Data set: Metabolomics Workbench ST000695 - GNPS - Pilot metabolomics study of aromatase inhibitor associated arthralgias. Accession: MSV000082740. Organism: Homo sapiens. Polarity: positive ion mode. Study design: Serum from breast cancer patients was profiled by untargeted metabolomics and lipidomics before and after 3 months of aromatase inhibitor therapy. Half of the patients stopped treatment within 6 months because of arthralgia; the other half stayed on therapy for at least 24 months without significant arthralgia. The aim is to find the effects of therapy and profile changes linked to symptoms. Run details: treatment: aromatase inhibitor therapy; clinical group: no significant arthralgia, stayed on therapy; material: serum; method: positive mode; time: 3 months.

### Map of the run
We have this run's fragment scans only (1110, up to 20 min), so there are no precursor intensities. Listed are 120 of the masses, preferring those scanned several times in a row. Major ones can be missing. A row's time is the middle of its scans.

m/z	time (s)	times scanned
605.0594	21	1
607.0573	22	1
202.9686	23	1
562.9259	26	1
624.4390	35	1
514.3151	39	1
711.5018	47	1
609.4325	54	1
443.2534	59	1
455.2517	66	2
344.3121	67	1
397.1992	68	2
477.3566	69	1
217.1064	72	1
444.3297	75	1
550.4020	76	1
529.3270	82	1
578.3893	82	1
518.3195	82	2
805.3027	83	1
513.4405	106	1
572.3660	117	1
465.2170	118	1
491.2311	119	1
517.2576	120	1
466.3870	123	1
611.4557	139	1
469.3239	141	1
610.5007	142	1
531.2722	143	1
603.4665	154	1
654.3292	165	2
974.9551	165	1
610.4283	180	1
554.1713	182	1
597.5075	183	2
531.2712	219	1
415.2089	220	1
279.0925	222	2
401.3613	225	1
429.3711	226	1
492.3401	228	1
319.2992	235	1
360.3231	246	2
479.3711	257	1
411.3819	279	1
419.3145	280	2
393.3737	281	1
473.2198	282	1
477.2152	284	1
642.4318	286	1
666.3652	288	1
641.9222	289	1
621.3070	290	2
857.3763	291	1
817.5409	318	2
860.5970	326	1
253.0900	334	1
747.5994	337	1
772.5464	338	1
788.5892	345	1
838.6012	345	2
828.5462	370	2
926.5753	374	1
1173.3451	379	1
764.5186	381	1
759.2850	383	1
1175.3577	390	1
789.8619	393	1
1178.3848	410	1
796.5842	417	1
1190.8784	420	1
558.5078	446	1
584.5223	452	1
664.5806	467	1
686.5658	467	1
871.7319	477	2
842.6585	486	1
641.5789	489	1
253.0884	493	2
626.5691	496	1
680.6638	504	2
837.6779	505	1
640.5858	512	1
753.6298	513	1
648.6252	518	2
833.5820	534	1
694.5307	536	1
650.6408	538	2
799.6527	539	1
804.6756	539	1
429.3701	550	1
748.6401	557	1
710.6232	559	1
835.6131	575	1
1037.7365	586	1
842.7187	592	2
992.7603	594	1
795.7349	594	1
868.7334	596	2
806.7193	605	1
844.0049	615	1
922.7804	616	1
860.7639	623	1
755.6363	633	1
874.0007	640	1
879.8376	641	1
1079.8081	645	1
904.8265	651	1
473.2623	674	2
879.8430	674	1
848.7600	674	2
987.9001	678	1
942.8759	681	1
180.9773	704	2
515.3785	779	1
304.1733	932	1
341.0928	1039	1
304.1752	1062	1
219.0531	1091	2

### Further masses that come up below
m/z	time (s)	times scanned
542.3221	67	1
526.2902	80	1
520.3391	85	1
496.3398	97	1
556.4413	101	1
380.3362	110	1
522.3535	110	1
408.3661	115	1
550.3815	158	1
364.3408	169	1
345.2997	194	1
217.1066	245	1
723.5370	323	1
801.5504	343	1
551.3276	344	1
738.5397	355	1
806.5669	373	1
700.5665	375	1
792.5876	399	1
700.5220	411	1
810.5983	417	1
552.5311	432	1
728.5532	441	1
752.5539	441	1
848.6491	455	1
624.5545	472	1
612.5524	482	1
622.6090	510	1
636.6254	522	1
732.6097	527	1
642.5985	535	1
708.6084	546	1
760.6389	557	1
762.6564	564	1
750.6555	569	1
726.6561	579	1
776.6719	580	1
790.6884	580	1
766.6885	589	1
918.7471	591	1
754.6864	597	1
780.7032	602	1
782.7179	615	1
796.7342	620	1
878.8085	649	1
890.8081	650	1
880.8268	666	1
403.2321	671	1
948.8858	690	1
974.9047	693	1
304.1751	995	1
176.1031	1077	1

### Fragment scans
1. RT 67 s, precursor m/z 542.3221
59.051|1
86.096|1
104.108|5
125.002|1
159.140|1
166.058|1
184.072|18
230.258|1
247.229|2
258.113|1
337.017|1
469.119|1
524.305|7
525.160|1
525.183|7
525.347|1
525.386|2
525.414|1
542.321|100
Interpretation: Lipid: LPC 20:5 (C28H48NO7P, [M+H]+).
Assigned peaks: 104.108: C5H14NO+; 247.229: C14H31O3+; 258.113: C15H16NO3+; 542.321: C28H49NO7P+ (precursor)

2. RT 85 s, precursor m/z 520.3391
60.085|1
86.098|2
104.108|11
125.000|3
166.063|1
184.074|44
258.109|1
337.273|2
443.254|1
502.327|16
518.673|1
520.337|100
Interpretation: lysophosphatidylcholine; LPC 18:2; C26H50NO7P; [M+H]+.
Assigned peaks: 125.000: C2H6O4P+; 184.074: C5H15NO4P+; 502.327: C26H49NO6P+; 520.337: C26H51NO7P+ (precursor)

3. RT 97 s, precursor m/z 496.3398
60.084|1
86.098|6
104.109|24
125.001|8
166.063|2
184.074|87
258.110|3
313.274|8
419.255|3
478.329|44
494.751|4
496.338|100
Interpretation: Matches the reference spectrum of LPC 16:0: C24H50NO7P, ion [M+H]+. Branching and the place of the chain on the backbone are not determined.
Assigned peaks: 125.001: C2H6O4P+; 166.063: C5H13NO3P+; 184.074: C5H15NO4P+; 258.110: C8H21NO6P+; 313.274: C19H37O3+; 419.255: C21H40O6P+; 478.329: C24H49NO6P+; 496.338: C24H51NO7P+ (precursor)

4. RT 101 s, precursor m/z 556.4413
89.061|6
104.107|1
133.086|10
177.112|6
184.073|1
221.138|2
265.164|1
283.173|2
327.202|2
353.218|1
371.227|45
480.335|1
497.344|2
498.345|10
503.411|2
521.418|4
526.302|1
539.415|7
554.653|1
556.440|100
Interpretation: [M+NH4]+ of C28H58O9; a weak lead is Octaethylene glycol monododecyl ether, CCCCCCCCCCCCOCCOCCOCCOCCOCCOCCOCCOCCO or something close to it. Estimated probability 0.59.
Assigned peaks: 89.061: C4H9O2+; 133.086: C6H13O3+; 177.112: C8H17O4+; 327.202: C14H31O8+; 371.227: C16H35O9+; 539.415: C28H59O9+; 556.440: C28H62NO9+ (precursor)

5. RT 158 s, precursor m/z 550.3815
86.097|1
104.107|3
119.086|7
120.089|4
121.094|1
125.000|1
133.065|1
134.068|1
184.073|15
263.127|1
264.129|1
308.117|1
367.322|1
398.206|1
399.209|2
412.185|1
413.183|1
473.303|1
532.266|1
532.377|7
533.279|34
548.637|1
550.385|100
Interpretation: Fragments are those of a lysophosphatidylcholine. Mass fits LPC 20:1, C28H56NO7P, as [M+H]+.
Assigned peaks: 104.107: C5H14NO+; 119.086: C9H11+; 184.073: C5H15NO4P+; 263.127: C15H19O4+; 532.377: C28H55NO6P+; 550.385: C28H57NO7P+ (precursor)

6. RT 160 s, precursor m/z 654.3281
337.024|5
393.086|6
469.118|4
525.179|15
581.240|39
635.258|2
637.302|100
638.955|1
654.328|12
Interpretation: Tentatively CC(C)(C)c1ccc(OP2(=O)OCC3(CO2)COP(=O)(Oc2ccc(C(C)(C)C)cc2C(C)(C)C)OC3)c(C(C)(C)C)c1 (C33H50O8P2, [M+NH4]+). Estimated probability 0.63.
Assigned peaks: 337.024: C11H15O8P2+; 393.086: C15H23O8P2+; 469.118: C21H27O8P2+; 525.179: C25H35O8P2+; 581.240: C29H43O8P2+; 637.302: C33H51O8P2+; 654.328: C33H54NO8P2+ (precursor)
Chance of each structure for C33H50O8P2 [M+NH4]+: CC(C)(C)c1ccc(OP2(=O)OCC3(CO2)COP(=O)(Oc2ccc(C(C)(C)C)cc2C(C)(C)C)OC3)c(C(C)(C)C)c1 0.63; other 0.37

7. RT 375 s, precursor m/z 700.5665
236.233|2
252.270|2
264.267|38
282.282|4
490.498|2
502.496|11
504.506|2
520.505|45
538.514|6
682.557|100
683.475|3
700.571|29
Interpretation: The fragments point to hexosylceramide: HexCer 18:1;O2/16:0, C40H77NO8, [M+H]+. Double-bond positions are not determined.
Assigned peaks: 264.267: C18H34N+; 502.496: C34H64NO+; 700.571: C40H78NO8+ (precursor)

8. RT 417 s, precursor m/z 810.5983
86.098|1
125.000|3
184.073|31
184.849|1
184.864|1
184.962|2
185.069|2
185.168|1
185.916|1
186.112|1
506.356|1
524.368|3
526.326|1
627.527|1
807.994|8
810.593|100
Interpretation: Level 3: PC 38:4 | C46H84NO8P | [M+H]+.
Assigned peaks: 125.000: C2H6O4P+; 184.073: C5H15NO4P+; 524.368: C26H55NO7P+; 810.593: C46H85NO8P+ (precursor)

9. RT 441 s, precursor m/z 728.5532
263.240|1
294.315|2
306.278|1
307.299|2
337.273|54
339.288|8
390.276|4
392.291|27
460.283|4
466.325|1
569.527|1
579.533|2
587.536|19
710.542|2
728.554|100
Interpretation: Tentatively the lipid PE O-36:3 (C41H78NO7P, [M+H]+). Estimated probability 0.52.
Assigned peaks: 294.315: C20H40N+; 307.299: C21H39O+; 337.273: C21H37O3+; 339.288: C21H39O3+; 390.276: C20H41NO4P+; 392.291: C20H43NO4P+; 460.283: C23H43NO6P+; 728.554: C41H79NO7P+ (precursor)

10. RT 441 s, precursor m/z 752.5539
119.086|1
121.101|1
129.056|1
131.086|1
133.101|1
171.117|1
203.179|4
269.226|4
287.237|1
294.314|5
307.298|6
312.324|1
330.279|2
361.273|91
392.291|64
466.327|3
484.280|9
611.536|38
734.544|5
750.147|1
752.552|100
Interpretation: Tentative: PE O-38:5 (C43H78NO7P, [M+H]+). Only the total of carbons and double bonds is known.
Assigned peaks: 119.086: C9H11+; 121.101: C9H13+; 129.056: C6H9O3+; 133.101: C10H13+; 171.117: C13H15+; 203.179: C15H23+; 269.226: C20H29+; 287.237: C20H31O+; 294.314: C20H40N+; 307.298: C21H39O+; 312.324: C20H42NO+; 361.273: C23H37O3+; 392.291: C20H43NO4P+; 466.327: C23H49NO6P+; 734.544: C43H77NO6P+; 752.552: C43H79NO7P+ (precursor)

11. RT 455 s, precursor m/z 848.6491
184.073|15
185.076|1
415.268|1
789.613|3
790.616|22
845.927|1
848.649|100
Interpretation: ether phosphatidylcholine; PC O-42:6; C50H90NO7P; [M+H]+.
Assigned peaks: 184.073: C5H15NO4P+; 789.613: C48H86O6P+; 790.616: C47H85NO6P+; 848.649: C50H91NO7P+ (precursor)

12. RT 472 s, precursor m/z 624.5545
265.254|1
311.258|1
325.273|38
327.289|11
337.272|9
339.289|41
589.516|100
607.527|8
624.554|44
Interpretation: [M+NH4]+ of DG 17:1_18:1, C38H70O5 (rule-based lipid annotation).
Assigned peaks: 325.273: C20H37O3+; 327.289: C20H39O3+; 337.272: C21H37O3+; 339.289: C21H39O3+; 589.516: C38H69O4+; 607.527: C38H71O5+; 624.554: C38H74NO5+ (precursor)

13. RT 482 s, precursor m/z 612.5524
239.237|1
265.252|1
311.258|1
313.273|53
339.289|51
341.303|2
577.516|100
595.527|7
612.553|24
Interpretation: diacylglycerol; DG 16:0_18:1; C37H70O5; [M+NH4]+. Double-bond positions are not determined.
Assigned peaks: 313.273: C19H37O3+; 339.289: C21H39O3+; 577.516: C37H69O4+; 595.527: C37H71O5+; 612.553: C37H74NO5+ (precursor)

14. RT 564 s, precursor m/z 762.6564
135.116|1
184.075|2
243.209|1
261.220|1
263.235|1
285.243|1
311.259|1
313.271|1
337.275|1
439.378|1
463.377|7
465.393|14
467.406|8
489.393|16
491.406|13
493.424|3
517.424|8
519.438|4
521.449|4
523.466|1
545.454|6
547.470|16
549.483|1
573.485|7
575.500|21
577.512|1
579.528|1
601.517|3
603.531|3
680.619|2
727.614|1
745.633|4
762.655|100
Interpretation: triacylglycerol; TG 44:3; C47H84O6; [M+NH4]+.
Assigned peaks: 261.220: C18H29O+; 463.377: C29H51O4+; 465.393: C29H53O4+; 489.393: C31H53O4+; 493.424: C31H57O4+; 517.424: C33H57O4+; 519.438: C33H59O4+; 545.454: C35H61O4+; 547.470: C35H63O4+; 573.485: C37H65O4+; 601.517: C39H69O4+; 680.619: C42H82NO5+; 745.633: C47H85O6+; 762.655: C47H88NO6+ (precursor)

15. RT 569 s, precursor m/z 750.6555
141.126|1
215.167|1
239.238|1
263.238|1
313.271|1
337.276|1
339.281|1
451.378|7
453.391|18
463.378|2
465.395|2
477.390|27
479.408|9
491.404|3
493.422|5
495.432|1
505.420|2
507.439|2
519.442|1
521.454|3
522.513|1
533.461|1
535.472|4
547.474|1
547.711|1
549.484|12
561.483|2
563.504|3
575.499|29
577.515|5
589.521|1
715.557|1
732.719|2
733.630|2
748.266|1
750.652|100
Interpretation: Level 3: TG 43:2 | C46H84O6 | [M+NH4]+. Sum composition; the individual chains are not resolved.
Assigned peaks: 451.378: C28H51O4+; 463.378: C29H51O4+; 465.395: C29H53O4+; 479.408: C30H55O4+; 507.439: C32H59O4+; 521.454: C33H61O4+; 535.472: C34H63O4+; 563.504: C36H67O4+; 589.521: C38H69O4+; 733.630: C46H85O6+

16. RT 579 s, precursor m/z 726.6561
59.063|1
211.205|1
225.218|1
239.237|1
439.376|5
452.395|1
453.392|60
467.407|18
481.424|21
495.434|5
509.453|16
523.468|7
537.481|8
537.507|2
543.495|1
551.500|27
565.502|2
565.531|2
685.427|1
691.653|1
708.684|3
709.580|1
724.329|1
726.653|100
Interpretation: Lipid: TG 41:0 (C44H84O6, [M+NH4]+). Only the total of carbons and double bonds is known.
Assigned peaks: 439.376: C27H51O4+; 453.392: C28H53O4+; 467.407: C29H55O4+; 481.424: C30H57O4+; 726.653: C44H88NO6+ (precursor)

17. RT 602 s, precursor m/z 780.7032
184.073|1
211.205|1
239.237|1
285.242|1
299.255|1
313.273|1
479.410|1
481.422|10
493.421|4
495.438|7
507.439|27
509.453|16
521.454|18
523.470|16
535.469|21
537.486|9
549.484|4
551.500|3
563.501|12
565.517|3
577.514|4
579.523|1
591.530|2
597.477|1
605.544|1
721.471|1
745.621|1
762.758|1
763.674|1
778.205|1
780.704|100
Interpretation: triacylglycerol; TG 45:1; C48H90O6; [M+NH4]+.
Assigned peaks: 313.273: C19H37O3+; 479.410: C30H55O4+; 495.438: C31H59O4+; 507.439: C32H59O4+; 521.454: C33H61O4+; 523.470: C33H63O4+; 535.469: C34H63O4+; 537.486: C34H65O4+; 551.500: C35H67O4+; 563.501: C36H67O4+; 565.517: C36H69O4+; 780.704: C48H94NO6+ (precursor)

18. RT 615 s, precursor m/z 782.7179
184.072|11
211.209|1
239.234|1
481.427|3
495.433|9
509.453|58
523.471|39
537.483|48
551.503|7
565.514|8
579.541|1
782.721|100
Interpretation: Level 3: TG 45:0 | C48H92O6 | [M+NH4]+.
Assigned peaks: 481.427: C30H57O4+; 523.471: C33H63O4+; 551.503: C35H67O4+; 782.721: C48H96NO6+ (precursor)

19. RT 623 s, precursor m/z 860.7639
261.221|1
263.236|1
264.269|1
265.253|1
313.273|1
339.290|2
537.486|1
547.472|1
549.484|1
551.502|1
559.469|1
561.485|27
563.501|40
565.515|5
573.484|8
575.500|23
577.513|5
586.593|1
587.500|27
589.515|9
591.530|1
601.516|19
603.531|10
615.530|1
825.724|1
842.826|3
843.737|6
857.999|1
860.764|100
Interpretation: Lipid: TG 51:3 (C54H98O6, [M+NH4]+).
Assigned peaks: 339.290: C21H39O3+; 561.485: C36H65O4+; 563.501: C36H67O4+; 575.500: C37H67O4+; 587.500: C38H67O4+; 601.516: C39H69O4+; 860.764: C54H102NO6+ (precursor)

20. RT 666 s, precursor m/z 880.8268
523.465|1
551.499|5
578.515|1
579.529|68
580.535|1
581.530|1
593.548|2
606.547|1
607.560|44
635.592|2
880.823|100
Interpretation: triacylglycerol; TG 52:0; C55H106O6; [M+NH4]+.

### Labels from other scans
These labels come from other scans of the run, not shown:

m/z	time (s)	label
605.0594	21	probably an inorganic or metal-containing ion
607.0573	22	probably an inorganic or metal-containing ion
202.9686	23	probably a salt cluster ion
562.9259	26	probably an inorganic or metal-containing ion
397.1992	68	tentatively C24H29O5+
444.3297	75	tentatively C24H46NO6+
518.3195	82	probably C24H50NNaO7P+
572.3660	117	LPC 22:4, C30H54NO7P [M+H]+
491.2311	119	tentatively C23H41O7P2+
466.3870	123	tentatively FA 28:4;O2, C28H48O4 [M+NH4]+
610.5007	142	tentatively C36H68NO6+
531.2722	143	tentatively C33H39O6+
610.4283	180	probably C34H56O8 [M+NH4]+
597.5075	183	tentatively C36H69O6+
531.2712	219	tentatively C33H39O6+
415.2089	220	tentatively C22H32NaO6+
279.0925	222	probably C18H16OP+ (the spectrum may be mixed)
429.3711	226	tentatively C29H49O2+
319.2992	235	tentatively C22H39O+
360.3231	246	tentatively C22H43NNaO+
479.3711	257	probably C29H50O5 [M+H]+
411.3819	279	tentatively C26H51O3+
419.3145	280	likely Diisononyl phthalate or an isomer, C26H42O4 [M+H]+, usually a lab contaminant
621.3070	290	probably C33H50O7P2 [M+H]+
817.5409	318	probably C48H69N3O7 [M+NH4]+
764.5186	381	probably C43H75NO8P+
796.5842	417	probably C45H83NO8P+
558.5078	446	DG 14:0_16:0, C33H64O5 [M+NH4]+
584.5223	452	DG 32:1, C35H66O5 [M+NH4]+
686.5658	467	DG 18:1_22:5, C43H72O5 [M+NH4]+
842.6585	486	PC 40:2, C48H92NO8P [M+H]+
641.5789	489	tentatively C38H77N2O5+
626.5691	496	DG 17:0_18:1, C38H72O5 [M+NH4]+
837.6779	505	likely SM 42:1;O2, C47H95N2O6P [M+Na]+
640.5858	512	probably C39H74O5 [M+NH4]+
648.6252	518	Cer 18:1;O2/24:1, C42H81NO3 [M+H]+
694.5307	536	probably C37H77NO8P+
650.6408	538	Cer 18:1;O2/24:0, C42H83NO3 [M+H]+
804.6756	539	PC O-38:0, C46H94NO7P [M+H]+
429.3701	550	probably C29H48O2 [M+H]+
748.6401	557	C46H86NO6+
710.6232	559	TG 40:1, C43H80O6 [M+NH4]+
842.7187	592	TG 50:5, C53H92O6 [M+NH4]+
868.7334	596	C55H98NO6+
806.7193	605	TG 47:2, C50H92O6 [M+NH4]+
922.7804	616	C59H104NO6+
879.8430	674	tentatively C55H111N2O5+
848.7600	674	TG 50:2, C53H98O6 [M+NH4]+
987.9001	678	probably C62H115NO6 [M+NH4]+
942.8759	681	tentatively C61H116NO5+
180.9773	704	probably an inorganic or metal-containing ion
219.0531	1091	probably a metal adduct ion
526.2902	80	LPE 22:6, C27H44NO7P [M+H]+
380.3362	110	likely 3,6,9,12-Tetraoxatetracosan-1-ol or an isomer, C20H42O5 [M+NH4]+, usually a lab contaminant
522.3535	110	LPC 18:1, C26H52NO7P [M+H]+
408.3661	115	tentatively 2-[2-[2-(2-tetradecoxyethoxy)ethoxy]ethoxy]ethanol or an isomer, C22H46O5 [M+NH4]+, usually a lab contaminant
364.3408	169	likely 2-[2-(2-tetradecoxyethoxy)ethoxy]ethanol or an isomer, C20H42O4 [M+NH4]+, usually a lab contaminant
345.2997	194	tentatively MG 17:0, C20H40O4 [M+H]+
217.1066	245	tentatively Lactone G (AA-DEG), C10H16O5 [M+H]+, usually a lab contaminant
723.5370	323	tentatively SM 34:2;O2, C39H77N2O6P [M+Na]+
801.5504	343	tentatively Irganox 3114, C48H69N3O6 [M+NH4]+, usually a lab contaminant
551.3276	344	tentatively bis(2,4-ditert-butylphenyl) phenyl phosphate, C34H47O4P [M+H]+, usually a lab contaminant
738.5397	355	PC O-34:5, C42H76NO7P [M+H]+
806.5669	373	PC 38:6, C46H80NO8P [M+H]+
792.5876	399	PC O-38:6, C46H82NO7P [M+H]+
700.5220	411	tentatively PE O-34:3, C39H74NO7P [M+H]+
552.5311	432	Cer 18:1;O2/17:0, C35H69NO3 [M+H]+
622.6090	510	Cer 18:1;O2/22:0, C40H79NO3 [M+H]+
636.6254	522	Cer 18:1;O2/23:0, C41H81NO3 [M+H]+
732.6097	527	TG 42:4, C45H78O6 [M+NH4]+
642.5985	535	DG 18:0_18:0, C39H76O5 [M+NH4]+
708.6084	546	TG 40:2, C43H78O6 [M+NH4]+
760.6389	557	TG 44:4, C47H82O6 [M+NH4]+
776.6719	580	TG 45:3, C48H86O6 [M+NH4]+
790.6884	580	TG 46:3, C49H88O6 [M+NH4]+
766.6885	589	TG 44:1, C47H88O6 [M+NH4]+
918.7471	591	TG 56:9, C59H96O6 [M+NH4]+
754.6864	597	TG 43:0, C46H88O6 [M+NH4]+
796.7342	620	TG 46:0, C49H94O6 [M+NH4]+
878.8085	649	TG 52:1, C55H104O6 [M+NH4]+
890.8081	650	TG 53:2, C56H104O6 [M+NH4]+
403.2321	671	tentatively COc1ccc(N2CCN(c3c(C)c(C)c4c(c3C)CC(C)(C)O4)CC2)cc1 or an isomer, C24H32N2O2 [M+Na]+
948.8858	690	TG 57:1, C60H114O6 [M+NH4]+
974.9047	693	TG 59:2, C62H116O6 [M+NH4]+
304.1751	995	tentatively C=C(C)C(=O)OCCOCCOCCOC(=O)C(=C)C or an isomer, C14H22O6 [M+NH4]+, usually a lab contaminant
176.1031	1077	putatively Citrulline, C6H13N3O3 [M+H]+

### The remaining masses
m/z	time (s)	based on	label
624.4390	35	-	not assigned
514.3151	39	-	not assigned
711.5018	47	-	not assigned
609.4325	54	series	likely an ethoxylated polymer, in a series with steps of C2H4O
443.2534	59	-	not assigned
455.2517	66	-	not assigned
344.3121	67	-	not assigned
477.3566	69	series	likely an ethoxylated polymer, in a series with steps of C2H4O
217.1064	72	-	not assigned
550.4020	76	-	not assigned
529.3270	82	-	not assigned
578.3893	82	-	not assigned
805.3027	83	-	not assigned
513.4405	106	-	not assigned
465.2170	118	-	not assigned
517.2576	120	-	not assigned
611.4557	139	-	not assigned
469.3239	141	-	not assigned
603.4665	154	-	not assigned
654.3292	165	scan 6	tentatively CC(C)(C)c1ccc(OP2(=O)OCC3(CO2)COP(=O)(Oc2ccc(C(C)(C)C)cc2C(C)(C)C)OC3)c(C(C)(C)C)c1, C33H50O8P2 [M+NH4]+, usually a lab contaminant
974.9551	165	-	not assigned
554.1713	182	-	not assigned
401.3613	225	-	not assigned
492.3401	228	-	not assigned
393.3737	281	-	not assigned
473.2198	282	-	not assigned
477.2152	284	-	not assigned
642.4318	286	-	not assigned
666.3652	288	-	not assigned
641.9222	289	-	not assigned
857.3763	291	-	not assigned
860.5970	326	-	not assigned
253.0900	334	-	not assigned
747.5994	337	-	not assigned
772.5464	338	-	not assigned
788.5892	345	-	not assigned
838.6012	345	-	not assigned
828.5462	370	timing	probably [M+Na]+ of the molecule that gives 806.5669 (PC 38:6)
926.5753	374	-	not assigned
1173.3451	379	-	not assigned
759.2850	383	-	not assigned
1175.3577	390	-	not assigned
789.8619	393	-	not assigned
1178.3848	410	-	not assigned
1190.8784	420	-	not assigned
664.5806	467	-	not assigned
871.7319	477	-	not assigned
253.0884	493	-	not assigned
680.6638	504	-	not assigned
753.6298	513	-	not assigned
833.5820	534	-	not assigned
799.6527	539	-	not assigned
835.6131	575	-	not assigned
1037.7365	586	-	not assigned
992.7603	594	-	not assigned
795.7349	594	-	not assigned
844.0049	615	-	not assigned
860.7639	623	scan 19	TG 51:3, C54H98O6 [M+NH4]+
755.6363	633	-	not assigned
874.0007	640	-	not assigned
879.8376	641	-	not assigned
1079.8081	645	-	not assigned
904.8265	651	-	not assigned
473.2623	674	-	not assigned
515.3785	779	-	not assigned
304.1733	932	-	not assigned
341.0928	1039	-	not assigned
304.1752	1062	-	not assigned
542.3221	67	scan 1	LPC 20:5, C28H48NO7P [M+H]+
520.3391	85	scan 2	LPC 18:2, C26H50NO7P [M+H]+
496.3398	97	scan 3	putatively LPC 16:0, C24H50NO7P [M+H]+
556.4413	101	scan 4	tentatively Octaethylene glycol monododecyl ether or an isomer, C28H58O9 [M+NH4]+, usually a lab contaminant
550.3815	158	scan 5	LPC 20:1, C28H56NO7P [M+H]+
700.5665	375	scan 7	HexCer 18:1;O2/16:0, C40H77NO8 [M+H]+
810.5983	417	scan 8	PC 38:4, C46H84NO8P [M+H]+
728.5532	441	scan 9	tentatively PE O-36:3, C41H78NO7P [M+H]+
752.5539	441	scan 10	tentatively PE O-38:5 or an isomer, C43H78NO7P [M+H]+
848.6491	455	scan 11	PC O-42:6, C50H90NO7P [M+H]+
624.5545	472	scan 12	DG 17:1_18:1, C38H70O5 [M+NH4]+
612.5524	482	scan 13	DG 16:0_18:1, C37H70O5 [M+NH4]+
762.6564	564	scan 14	TG 44:3, C47H84O6 [M+NH4]+
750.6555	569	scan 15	TG 43:2, C46H84O6 [M+NH4]+
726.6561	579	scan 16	TG 41:0, C44H84O6 [M+NH4]+
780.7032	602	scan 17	TG 45:1, C48H90O6 [M+NH4]+
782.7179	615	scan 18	TG 45:0, C48H92O6 [M+NH4]+
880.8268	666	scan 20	TG 52:0, C55H106O6 [M+NH4]+

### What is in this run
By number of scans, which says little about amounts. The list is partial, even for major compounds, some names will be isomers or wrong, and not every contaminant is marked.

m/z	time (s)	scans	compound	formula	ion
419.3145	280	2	likely Diisononyl phthalate or an isomer, usually a lab contaminant	C26H42O4	[M+H]+
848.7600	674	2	TG 50:2	C53H98O6	[M+NH4]+
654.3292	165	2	tentatively CC(C)(C)c1ccc(OP2(=O)OCC3(CO2)COP(=O)(Oc2ccc(C(C)(C)C)cc2C(C)(C)C)OC3)c(C(C)(C)C)c1, usually a lab contaminant	C33H50O8P2	[M+NH4]+
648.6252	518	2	Cer 18:1;O2/24:1	C42H81NO3	[M+H]+
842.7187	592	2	TG 50:5	C53H92O6	[M+NH4]+
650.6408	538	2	Cer 18:1;O2/24:0	C42H83NO3	[M+H]+
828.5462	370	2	PC 38:6	C46H80NO8P	probably [M+Na]+
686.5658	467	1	DG 18:1_22:5	C43H72O5	[M+NH4]+
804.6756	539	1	PC O-38:0	C46H94NO7P	[M+H]+
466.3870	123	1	tentatively FA 28:4;O2	C28H48O4	[M+NH4]+
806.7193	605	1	TG 47:2	C50H92O6	[M+NH4]+
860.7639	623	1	TG 51:3	C54H98O6	[M+NH4]+
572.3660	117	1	LPC 22:4	C30H54NO7P	[M+H]+
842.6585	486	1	PC 40:2	C48H92NO8P	[M+H]+
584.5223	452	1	DG 32:1	C35H66O5	[M+NH4]+
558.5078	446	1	DG 14:0_16:0	C33H64O5	[M+NH4]+
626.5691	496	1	DG 17:0_18:1	C38H72O5	[M+NH4]+
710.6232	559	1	TG 40:1	C43H80O6	[M+NH4]+
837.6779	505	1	likely SM 42:1;O2	C47H95N2O6P	[M+Na]+
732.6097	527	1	TG 42:4	C45H78O6	[M+NH4]+
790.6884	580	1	TG 46:3	C49H88O6	[M+NH4]+
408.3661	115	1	tentatively 2-[2-[2-(2-tetradecoxyethoxy)ethoxy]ethoxy]ethanol or an isomer, usually a lab contaminant	C22H46O5	[M+NH4]+
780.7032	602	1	TG 45:1	C48H90O6	[M+NH4]+
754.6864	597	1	TG 43:0	C46H88O6	[M+NH4]+
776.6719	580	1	TG 45:3	C48H86O6	[M+NH4]+
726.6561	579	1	TG 41:0	C44H84O6	[M+NH4]+
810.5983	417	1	PC 38:4	C46H84NO8P	[M+H]+
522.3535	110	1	LPC 18:1	C26H52NO7P	[M+H]+
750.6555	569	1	TG 43:2	C46H84O6	[M+NH4]+
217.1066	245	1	tentatively Lactone G (AA-DEG), usually a lab contaminant	C10H16O5	[M+H]+
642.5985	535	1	DG 18:0_18:0	C39H76O5	[M+NH4]+
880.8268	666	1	TG 52:0	C55H106O6	[M+NH4]+
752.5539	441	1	tentatively PE O-38:5 or an isomer	C43H78NO7P	[M+H]+
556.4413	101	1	tentatively Octaethylene glycol monododecyl ether or an isomer, usually a lab contaminant	C28H58O9	[M+NH4]+
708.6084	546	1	TG 40:2	C43H78O6	[M+NH4]+
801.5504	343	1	tentatively Irganox 3114, usually a lab contaminant	C48H69N3O6	[M+NH4]+
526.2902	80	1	LPE 22:6	C27H44NO7P	[M+H]+
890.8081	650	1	TG 53:2	C56H104O6	[M+NH4]+
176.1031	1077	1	putatively Citrulline	C6H13N3O3	[M+H]+
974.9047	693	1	TG 59:2	C62H116O6	[M+NH4]+
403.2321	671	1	tentatively COc1ccc(N2CCN(c3c(C)c(C)c4c(c3C)CC(C)(C)O4)CC2)cc1 or an isomer	C24H32N2O2	[M+Na]+
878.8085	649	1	TG 52:1	C55H104O6	[M+NH4]+
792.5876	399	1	PC O-38:6	C46H82NO7P	[M+H]+
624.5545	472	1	DG 17:1_18:1	C38H70O5	[M+NH4]+
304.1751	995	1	tentatively C=C(C)C(=O)OCCOCCOCCOC(=O)C(=C)C or an isomer, usually a lab contaminant	C14H22O6	[M+NH4]+
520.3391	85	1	LPC 18:2	C26H50NO7P	[M+H]+
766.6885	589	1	TG 44:1	C47H88O6	[M+NH4]+
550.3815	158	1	LPC 20:1	C28H56NO7P	[M+H]+
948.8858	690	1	TG 57:1	C60H114O6	[M+NH4]+
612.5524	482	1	DG 16:0_18:1	C37H70O5	[M+NH4]+
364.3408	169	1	likely 2-[2-(2-tetradecoxyethoxy)ethoxy]ethanol or an isomer, usually a lab contaminant	C20H42O4	[M+NH4]+
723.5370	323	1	tentatively SM 34:2;O2	C39H77N2O6P	[M+Na]+
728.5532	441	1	tentatively PE O-36:3	C41H78NO7P	[M+H]+
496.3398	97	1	putatively LPC 16:0	C24H50NO7P	[M+H]+
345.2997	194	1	tentatively MG 17:0	C20H40O4	[M+H]+
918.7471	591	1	TG 56:9	C59H96O6	[M+NH4]+
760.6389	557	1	TG 44:4	C47H82O6	[M+NH4]+
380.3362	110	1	likely 3,6,9,12-Tetraoxatetracosan-1-ol or an isomer, usually a lab contaminant	C20H42O5	[M+NH4]+
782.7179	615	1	TG 45:0	C48H92O6	[M+NH4]+
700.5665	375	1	HexCer 18:1;O2/16:0	C40H77NO8	[M+H]+
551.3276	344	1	tentatively bis(2,4-ditert-butylphenyl) phenyl phosphate, usually a lab contaminant	C34H47O4P	[M+H]+
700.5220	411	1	tentatively PE O-34:3	C39H74NO7P	[M+H]+
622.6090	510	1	Cer 18:1;O2/22:0	C40H79NO3	[M+H]+
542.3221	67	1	LPC 20:5	C28H48NO7P	[M+H]+
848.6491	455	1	PC O-42:6	C50H90NO7P	[M+H]+
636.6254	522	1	Cer 18:1;O2/23:0	C41H81NO3	[M+H]+
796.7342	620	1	TG 46:0	C49H94O6	[M+NH4]+
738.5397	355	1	PC O-34:5	C42H76NO7P	[M+H]+
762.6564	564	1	TG 44:3	C47H84O6	[M+NH4]+
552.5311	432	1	Cer 18:1;O2/17:0	C35H69NO3	[M+H]+